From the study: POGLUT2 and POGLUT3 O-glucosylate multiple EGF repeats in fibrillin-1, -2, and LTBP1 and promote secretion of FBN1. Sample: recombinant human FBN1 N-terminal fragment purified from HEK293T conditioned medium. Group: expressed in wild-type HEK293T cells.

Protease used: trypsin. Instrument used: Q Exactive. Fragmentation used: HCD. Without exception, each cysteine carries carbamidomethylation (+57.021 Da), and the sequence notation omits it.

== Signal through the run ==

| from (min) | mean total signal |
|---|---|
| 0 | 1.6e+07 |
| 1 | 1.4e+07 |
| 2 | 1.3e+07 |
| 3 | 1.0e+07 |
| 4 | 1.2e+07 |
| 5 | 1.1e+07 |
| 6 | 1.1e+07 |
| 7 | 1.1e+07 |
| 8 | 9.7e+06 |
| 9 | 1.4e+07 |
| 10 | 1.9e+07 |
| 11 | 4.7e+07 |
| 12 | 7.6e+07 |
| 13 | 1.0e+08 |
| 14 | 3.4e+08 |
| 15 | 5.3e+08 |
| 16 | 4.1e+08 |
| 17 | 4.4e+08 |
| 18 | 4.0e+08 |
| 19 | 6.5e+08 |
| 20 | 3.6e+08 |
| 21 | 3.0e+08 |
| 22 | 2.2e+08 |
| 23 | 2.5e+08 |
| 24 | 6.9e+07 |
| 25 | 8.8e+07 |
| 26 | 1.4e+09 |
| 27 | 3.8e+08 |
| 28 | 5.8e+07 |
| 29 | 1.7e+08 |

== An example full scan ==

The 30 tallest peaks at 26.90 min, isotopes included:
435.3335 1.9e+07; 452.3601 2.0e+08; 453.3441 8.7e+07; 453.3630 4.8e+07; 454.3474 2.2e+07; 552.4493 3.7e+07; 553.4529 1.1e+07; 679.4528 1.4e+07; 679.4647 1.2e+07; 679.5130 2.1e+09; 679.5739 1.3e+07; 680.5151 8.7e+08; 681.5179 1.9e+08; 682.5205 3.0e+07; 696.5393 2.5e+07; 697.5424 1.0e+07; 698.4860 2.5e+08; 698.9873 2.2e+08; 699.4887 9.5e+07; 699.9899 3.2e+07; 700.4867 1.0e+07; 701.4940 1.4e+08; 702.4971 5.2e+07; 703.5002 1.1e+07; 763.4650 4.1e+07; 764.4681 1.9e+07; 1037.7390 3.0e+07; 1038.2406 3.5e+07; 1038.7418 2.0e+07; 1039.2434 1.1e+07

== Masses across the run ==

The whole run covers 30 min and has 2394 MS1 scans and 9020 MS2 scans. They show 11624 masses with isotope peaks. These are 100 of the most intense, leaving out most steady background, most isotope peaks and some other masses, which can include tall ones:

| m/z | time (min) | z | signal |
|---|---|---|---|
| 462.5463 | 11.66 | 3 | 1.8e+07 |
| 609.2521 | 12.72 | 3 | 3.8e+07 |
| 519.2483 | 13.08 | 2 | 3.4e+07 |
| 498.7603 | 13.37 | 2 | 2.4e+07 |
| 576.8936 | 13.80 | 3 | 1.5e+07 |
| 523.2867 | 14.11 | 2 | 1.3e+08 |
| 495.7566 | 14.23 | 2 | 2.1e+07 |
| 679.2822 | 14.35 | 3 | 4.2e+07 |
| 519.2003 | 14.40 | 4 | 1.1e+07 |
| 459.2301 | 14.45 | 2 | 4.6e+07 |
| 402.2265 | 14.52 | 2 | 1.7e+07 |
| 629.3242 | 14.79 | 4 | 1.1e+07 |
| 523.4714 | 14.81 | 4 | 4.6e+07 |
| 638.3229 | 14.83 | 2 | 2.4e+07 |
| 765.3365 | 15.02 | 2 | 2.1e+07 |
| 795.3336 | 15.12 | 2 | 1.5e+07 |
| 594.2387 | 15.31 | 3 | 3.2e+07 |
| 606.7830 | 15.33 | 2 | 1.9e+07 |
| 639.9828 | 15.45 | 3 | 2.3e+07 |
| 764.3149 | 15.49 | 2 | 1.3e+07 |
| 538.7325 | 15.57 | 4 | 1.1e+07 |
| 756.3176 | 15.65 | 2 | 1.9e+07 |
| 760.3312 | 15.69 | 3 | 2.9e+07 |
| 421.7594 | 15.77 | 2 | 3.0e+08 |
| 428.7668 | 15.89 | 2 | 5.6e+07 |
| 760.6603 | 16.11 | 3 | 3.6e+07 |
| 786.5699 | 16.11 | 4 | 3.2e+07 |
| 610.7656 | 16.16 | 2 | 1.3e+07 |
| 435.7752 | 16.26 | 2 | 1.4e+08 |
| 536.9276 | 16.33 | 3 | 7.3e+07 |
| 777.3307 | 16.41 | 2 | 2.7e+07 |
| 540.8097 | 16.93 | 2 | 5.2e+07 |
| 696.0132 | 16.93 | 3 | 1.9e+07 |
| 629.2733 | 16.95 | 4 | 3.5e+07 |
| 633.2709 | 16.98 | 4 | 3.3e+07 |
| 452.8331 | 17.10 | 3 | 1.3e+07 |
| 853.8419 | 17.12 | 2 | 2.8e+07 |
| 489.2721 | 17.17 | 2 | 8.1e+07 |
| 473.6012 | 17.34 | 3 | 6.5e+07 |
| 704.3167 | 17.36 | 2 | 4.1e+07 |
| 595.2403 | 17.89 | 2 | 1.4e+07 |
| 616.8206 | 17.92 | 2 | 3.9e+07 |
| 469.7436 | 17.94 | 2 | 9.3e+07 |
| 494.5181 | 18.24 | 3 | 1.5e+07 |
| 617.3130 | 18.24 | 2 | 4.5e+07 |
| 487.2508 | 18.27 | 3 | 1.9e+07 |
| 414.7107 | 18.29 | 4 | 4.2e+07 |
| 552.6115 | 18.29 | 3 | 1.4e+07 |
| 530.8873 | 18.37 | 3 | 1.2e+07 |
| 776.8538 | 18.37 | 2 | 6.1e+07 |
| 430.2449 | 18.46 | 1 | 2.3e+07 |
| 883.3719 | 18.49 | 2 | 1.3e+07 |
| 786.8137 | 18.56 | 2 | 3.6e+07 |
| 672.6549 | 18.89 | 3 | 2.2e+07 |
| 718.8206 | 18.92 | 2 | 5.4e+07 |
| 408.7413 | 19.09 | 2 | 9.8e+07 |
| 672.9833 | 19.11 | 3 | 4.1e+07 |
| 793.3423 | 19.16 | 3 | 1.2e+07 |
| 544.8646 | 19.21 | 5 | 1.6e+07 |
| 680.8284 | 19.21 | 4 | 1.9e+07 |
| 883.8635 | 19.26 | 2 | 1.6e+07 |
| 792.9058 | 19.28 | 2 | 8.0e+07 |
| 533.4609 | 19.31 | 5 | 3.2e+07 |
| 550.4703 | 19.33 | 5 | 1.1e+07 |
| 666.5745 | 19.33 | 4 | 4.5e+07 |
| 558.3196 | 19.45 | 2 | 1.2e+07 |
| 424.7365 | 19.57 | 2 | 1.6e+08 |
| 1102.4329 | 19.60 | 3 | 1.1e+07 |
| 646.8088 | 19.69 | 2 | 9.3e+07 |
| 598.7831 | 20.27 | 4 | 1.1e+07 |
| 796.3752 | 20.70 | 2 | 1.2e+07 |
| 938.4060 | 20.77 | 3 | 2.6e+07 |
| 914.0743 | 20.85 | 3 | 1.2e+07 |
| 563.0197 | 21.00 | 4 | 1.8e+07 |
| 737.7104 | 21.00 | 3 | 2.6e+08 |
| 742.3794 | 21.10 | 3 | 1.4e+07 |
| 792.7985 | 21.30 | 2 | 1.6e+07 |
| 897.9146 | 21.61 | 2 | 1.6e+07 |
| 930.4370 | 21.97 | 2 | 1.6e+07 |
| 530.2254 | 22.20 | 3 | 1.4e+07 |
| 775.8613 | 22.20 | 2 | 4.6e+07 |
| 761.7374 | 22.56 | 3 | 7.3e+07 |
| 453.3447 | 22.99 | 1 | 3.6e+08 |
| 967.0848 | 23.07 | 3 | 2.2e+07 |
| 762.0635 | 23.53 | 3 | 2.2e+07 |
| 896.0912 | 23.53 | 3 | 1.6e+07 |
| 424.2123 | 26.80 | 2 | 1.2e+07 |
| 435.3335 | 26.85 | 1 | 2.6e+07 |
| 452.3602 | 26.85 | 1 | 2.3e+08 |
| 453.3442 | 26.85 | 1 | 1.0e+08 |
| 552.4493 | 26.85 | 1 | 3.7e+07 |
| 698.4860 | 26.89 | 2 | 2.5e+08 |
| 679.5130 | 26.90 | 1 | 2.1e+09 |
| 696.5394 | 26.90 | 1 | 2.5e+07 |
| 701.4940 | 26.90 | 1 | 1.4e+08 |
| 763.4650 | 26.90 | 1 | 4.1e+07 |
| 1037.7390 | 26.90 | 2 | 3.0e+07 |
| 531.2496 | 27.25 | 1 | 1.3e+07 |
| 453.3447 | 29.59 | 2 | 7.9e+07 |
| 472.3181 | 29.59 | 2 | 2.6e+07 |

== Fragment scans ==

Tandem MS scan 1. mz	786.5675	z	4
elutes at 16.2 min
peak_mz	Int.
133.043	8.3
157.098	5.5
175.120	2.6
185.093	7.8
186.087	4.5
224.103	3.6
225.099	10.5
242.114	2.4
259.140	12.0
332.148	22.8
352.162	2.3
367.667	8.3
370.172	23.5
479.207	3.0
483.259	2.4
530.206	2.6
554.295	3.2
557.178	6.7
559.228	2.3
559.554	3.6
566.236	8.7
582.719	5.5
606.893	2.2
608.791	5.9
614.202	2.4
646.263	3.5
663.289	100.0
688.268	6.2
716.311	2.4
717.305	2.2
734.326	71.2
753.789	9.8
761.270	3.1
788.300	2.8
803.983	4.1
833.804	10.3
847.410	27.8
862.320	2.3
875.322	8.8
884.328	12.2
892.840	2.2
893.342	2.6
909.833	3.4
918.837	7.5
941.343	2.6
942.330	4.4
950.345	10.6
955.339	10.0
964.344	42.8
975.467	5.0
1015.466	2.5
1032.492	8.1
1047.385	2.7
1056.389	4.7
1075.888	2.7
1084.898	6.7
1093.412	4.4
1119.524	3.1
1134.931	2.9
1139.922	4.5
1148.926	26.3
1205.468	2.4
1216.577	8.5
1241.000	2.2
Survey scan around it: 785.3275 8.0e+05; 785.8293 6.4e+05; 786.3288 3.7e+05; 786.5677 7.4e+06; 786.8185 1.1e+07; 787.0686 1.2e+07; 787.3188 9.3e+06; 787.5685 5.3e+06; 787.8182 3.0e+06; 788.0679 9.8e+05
Top candidate: HSCGDGFCSRPNMCTCPSGQIAPSCGSR
Posterior probability: 99%
From: Fibrillin-1 (FBN1, P35555)
What each peak is: imm. C(cam) = 133.043 | internal PS-28 = 157.098 | y1 = 175.120 | internal PS = 185.093 | internal GQ = 186.087 | internal PSG-18 = 224.103 | b2 = 225.099 | internal PSG = 242.114 | y6^2+ = 332.148 | y7^2+ = 367.667 | internal PSGQ = 370.172 | y4 = 479.207 | internal PSGQI = 483.259 | internal PSGQIA = 554.295 | b5 = 557.178 | y5 = 566.236 | b10^2+ = 582.719 | y12^2+ = 608.791 | b6 = 614.202 | y6-17 = 646.263 | y6 = 663.289 | b12^2+ = 688.268 | y7-18 = 716.311 | y7-17 = 717.305 | y7 = 734.326 | b13^2+ = 753.789 | b7 = 761.270 | b21^3+ = 803.983 | b14^2+ = 833.804 | y8 = 847.410 | b15-18^2+ = 875.322 | b15^2+ = 884.328 | b16-18^2+ = 955.339 | b16^2+ = 964.344 | y9 = 975.467 | y10-17 = 1015.466 | y10 = 1032.492 | b18-18^2+ = 1047.385 | b18^2+ = 1056.389 | b19-18^2+ = 1075.888 | b19^2+ = 1084.898 | y11 = 1119.524 | b20-18^2+ = 1139.922 | b20^2+ = 1148.926 | b21^2+ = 1205.468 | y12 = 1216.577

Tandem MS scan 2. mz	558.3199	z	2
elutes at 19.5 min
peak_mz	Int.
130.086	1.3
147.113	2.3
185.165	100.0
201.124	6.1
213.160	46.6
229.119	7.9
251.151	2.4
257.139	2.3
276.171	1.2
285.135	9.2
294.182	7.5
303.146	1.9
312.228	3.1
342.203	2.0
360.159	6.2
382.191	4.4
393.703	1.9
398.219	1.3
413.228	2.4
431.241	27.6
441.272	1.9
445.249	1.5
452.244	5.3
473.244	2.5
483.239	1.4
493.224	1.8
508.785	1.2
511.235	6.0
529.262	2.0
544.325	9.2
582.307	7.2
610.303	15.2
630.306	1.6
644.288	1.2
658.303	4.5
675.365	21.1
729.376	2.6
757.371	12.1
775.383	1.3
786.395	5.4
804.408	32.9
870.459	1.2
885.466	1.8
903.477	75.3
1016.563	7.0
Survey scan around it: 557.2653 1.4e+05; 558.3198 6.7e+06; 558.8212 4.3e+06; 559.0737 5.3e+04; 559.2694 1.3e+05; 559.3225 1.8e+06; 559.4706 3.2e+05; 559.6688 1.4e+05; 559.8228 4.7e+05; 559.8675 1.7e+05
Top candidate: VIVEMIHFK
Posterior probability: 99%
From: Stanniocalcin-2 (STC2, O76061)
What each peak is: y1-17 = 130.086 | y1 = 147.113 | a2 = 185.165 | internal VE-28 = 201.124 | b2 = 213.160 | internal VE = 229.119 | internal IH = 251.151 | internal HF-28 = 257.139 | y2-18 = 276.171 | internal HF = 285.135 | y2 = 294.182 | b3 = 312.228 | internal IVE = 342.203 | internal VEM = 360.159 | internal MIH = 382.191 | y6-18^2+ = 393.703 | internal IHF = 398.219 | y3-18 = 413.228 | y3 = 431.241 | b4 = 441.272 | y7^2+ = 452.244 | internal IVEM = 473.244 | y8^2+ = 508.785 | internal EMIH = 511.235 | internal MIHF = 529.262 | y4 = 544.325 | y5 = 675.365 | y6-18 = 786.395 | y6 = 804.408 | y7-18 = 885.466 | y7 = 903.477 | y8 = 1016.563

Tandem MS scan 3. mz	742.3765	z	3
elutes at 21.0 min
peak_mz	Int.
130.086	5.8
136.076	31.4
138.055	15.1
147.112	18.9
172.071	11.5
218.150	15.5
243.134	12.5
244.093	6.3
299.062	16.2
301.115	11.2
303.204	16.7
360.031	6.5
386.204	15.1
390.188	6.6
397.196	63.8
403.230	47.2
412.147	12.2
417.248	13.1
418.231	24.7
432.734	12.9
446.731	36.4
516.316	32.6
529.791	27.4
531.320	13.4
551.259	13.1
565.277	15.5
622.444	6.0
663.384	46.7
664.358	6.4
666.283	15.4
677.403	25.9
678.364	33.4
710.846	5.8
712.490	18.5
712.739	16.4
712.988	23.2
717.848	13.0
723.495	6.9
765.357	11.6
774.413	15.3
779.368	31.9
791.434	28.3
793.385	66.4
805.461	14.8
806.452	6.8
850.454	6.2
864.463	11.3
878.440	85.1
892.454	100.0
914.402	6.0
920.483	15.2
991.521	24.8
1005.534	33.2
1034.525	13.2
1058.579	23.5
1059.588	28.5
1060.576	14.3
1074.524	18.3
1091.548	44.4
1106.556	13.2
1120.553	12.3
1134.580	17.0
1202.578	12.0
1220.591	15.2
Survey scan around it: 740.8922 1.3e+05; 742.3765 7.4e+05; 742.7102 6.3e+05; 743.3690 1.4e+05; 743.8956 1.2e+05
Top candidate: LGEHNIEVLEGNEQFINAAK
Posterior probability: 90%
From: Serine protease 1 (PRSS1, P07477) (or a close relative)
What each peak is: y1-17 = 130.086 | y1 = 147.112 | internal GN = 172.071 | y2 = 218.150 | internal IE = 243.134 | internal NE = 244.093 | internal EGN = 301.115 | y4-17 = 386.204 | b7^2+ = 397.196 | y4 = 403.230 | b8^2+ = 446.731 | y5 = 516.316 | b5 = 551.259 | y6 = 663.384 | b13^2+ = 717.848 | y7-17 = 774.413 | b7 = 793.385 | a8 = 864.463 | b8 = 892.454 | y8 = 920.483 | b9 = 1005.534 | y9 = 1034.525 | y10-17 = 1074.524 | y10 = 1091.548 | b10 = 1134.580 | y11-18 = 1202.578 | y11 = 1220.591

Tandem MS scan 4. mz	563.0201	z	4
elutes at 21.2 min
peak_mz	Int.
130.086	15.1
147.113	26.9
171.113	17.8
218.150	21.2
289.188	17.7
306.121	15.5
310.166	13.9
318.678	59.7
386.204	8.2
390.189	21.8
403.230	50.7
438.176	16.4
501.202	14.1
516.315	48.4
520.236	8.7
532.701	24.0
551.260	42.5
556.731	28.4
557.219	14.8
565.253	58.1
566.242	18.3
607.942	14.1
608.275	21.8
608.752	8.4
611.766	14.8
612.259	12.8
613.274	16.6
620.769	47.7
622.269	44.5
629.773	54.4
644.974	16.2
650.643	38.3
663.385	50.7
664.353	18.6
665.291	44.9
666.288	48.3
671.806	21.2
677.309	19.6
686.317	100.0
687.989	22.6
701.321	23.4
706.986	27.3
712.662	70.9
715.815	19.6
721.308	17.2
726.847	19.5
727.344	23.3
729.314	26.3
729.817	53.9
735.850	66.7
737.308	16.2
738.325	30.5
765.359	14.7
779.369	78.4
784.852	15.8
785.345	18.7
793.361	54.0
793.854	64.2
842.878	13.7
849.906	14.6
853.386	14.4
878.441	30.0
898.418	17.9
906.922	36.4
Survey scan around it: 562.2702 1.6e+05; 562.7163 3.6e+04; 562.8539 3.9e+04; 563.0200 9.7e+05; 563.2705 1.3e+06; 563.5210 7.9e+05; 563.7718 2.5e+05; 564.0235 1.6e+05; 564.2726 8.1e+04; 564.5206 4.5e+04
Top candidate: LGEHNIDVLEGNEQFINAAK with a calcium ion in place of two protons (+37.947 Da) (unlocalised)
Posterior probability: 90%
From: Trypsin (P00761, Sus scrofa), a common contaminant
What each peak is: y1-17 = 130.086 | y1 = 147.113 | b2 = 171.113 | y2 = 218.150 | y3 = 289.188 | y4-17 = 386.204 | b7^2+ = 390.189 | y4 = 403.230 | internal GEHN = 438.176 | y5 = 516.315 | b5 = 551.260 | b11^2+ = 608.275 | y11-18^2+ = 620.769 | y11^2+ = 629.773 | y17^3+ = 650.643 | y6 = 663.385 | b12^2+ = 665.291 | y12-18^2+ = 677.309 | y12^2+ = 686.317 | y19^3+ = 712.662 | b13-17^2+ = 721.308 | y13-18^2+ = 726.847 | y13-17^2+ = 727.344 | b13^2+ = 729.817 | y13^2+ = 735.850 | b7 = 779.369 | y14-17^2+ = 784.852 | y14^2+ = 793.361 | y15^2+ = 849.906 | b8 = 878.441 | y16-17^2+ = 898.418 | y16^2+ = 906.922

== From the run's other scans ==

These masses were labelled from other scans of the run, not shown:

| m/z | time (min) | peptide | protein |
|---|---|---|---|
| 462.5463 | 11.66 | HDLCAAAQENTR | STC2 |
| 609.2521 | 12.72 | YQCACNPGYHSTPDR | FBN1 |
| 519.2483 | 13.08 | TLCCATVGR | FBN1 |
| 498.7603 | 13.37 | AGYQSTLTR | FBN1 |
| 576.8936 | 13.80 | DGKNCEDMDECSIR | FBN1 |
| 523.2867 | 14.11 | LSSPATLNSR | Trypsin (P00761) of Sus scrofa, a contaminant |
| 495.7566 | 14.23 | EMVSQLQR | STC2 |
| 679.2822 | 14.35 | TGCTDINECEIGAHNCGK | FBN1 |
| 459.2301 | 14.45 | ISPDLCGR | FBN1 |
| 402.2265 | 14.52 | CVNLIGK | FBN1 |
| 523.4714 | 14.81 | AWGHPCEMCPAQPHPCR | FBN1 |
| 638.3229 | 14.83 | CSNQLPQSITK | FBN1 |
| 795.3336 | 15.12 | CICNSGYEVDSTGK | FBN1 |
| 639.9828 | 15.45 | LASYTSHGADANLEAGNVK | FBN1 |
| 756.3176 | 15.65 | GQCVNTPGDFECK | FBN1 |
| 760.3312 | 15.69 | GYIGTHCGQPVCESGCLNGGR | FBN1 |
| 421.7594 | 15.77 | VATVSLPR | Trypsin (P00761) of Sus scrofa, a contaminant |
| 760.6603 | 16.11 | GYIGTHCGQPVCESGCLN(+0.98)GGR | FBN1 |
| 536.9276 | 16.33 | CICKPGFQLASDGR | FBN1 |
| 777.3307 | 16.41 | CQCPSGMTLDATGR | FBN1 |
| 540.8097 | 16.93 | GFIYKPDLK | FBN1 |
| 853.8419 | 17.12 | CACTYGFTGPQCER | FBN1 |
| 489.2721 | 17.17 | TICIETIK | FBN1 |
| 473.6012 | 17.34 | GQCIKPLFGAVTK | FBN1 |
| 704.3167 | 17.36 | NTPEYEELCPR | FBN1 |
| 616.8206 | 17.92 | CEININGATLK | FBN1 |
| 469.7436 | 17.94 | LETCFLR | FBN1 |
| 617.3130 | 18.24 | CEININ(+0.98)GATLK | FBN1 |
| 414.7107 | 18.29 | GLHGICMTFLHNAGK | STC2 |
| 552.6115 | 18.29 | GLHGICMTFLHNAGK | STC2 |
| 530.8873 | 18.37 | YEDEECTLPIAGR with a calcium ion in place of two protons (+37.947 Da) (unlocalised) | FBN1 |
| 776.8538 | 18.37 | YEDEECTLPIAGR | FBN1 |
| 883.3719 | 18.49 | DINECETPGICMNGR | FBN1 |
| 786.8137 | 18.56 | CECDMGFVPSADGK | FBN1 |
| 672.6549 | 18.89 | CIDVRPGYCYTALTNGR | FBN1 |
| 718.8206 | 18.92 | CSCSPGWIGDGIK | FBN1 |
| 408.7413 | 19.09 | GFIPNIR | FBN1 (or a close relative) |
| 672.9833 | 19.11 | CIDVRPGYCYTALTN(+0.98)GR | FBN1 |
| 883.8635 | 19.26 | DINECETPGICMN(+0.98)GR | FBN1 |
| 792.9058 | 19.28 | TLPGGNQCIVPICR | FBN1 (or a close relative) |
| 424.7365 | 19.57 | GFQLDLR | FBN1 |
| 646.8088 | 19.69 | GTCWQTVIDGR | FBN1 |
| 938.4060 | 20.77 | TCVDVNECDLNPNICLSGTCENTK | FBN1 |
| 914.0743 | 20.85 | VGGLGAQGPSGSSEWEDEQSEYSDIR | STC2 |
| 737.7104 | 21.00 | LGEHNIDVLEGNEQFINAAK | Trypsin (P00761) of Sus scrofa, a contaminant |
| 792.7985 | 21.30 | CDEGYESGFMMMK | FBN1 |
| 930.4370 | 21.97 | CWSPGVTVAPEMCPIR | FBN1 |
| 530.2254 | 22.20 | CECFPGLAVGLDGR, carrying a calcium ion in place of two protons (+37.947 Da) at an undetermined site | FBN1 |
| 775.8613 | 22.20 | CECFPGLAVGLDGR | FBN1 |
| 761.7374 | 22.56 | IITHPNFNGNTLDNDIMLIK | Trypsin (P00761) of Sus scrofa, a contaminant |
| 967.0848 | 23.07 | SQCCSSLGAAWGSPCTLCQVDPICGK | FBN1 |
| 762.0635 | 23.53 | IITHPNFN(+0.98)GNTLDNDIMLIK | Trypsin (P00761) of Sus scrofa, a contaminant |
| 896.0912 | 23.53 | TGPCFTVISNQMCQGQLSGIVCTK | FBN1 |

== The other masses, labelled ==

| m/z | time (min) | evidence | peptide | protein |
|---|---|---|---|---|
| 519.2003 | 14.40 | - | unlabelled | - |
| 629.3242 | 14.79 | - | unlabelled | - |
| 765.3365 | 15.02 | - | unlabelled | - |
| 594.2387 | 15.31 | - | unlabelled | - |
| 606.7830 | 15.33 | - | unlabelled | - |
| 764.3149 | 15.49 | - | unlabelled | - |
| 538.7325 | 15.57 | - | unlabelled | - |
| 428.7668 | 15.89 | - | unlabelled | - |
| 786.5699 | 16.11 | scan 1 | HSCGDGFCSRPNMCTCPSGQIAPSCGSR | FBN1 |
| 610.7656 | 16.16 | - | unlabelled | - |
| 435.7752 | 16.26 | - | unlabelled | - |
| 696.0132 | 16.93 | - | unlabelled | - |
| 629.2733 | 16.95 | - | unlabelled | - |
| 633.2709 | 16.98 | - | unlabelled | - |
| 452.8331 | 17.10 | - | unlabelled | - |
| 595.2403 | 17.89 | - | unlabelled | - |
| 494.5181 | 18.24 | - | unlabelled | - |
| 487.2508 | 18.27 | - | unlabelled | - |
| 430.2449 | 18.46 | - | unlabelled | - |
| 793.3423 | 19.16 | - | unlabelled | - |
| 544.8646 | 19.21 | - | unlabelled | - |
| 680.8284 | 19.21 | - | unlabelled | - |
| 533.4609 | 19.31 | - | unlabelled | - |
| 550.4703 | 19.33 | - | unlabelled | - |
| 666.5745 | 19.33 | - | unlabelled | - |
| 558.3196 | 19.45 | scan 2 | VIVEMIHFK | STC2 |
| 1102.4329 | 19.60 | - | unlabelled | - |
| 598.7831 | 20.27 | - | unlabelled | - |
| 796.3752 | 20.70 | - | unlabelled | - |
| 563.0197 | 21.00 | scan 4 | LGEHNIDVLEGNEQFINAAK with a calcium ion in place of two protons (+37.947 Da) (unlocalised) | Trypsin (P00761) of Sus scrofa, a contaminant |
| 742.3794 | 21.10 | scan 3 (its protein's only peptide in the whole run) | LGEHNIEVLEGNEQFINAAK | PRSS1 (or a close relative) (rests on one peptide) |
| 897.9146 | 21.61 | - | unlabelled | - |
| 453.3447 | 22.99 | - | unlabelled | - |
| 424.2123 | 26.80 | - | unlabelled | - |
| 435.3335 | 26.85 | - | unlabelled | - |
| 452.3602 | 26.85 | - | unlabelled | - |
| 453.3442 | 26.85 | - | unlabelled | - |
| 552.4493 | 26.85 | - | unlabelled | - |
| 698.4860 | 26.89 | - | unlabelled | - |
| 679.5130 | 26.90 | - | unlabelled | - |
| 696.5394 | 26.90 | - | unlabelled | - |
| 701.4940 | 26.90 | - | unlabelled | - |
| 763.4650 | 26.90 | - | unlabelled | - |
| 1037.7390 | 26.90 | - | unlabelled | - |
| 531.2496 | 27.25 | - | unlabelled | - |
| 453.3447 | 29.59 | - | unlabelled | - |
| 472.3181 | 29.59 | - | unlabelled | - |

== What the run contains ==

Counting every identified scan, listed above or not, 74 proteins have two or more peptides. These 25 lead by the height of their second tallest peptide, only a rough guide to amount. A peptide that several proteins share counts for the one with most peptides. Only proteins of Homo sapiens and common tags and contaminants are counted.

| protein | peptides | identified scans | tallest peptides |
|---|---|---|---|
| Trypsin (P00761, Sus scrofa), a common contaminant | 14 | 228 | 3.0e+08 2.6e+08 1.3e+08 |
| Fibrillin-1 (FBN1, P35555) | 114 | 959 | 1.6e+08 9.8e+07 9.3e+07 |
| Stanniocalcin-2 (STC2, O76061) | 11 | 119 | 4.2e+07 2.1e+07 1.8e+07 |
| Heterogeneous nuclear ribonucleoprotein L (HNRNPL, P14866) | 19 | 60 | 6.4e+06 6.1e+06 5.4e+06 |
| Adipose-secreted signaling protein (ADISSP, Q9GZN8) | 7 | 26 | 4.3e+06 3.4e+06 3.0e+06 |
| Splicing factor, proline- and glutamine-rich (SFPQ, P23246) | 13 | 24 | 3.0e+06 2.9e+06 2.5e+06 |
| Zinc transporter ZIP10 (SLC39A10, Q9ULF5) | 10 | 27 | 3.7e+06 2.7e+06 1.8e+06 |
| Albumin (ALB, P02769, Bos taurus), a common contaminant | 22 | 30 | 2.2e+06 1.7e+06 1.7e+06 |
| Progranulin (GRN, P28799) | 14 | 21 | 2.2e+06 1.6e+06 1.1e+06 |
| Hemopexin (HPX, P02790) | 7 | 11 | 1.7e+06 1.5e+06 8.0e+05 |
| Non-POU domain-containing octamer-binding protein (NONO, Q15233) | 12 | 27 | 3.2e+06 1.4e+06 1.4e+06 |
| Histone H4 (H4C1, P62805) | 2 | 3 | 1.3e+06 1.2e+06 |
| Legumain (LGMN, Q99538) | 11 | 25 | 1.5e+06 1.1e+06 9.2e+05 |
| ATP-dependent RNA helicase DHX15 (DHX15, O43143) | 15 | 20 | 1.3e+06 1.1e+06 8.5e+05 |
| Scaffold attachment factor B2 (SAFB2, Q14151) | 14 | 17 | 1.2e+06 1.1e+06 8.4e+05 |
| Elongation factor 1-alpha 1 (EEF1A1, P68104) (or a close relative) | 8 | 10 | 1.3e+06 1.0e+06 9.8e+05 |
| Actin, cytoplasmic 2 (ACTG1, P63261) | 13 | 22 | 1.9e+06 9.4e+05 9.2e+05 |
| DNA topoisomerase 1 (TOP1, P11387) | 14 | 16 | 4.9e+06 9.0e+05 8.8e+05 |
| Tubulin alpha-1A chain (TUBA1A, Q71U36) (or a close relative) | 7 | 11 | 1.3e+06 8.8e+05 4.7e+05 |
| Protein kinase C-binding protein NELL2 (NELL2, Q99435) | 5 | 6 | 1.6e+06 8.3e+05 5.9e+05 |
| Prelamin-A/C (LMNA, P02545) | 7 | 8 | 1.4e+06 8.0e+05 6.2e+05 |
| Splicing factor 3B subunit 3 (SF3B3, Q15393) | 14 | 18 | 9.7e+05 7.9e+05 6.9e+05 |
| Glyceraldehyde-3-phosphate dehydrogenase (GAPDH, P04406) | 6 | 6 | 9.8e+05 7.4e+05 4.3e+05 |
| Splicing factor 3A subunit 3 (SF3A3, Q12874) | 7 | 9 | 7.5e+05 7.2e+05 7.1e+05 |
| Methyl-CpG-binding protein 2 (MECP2, P51608) | 3 | 4 | 1.2e+06 7.2e+05 2.1e+05 |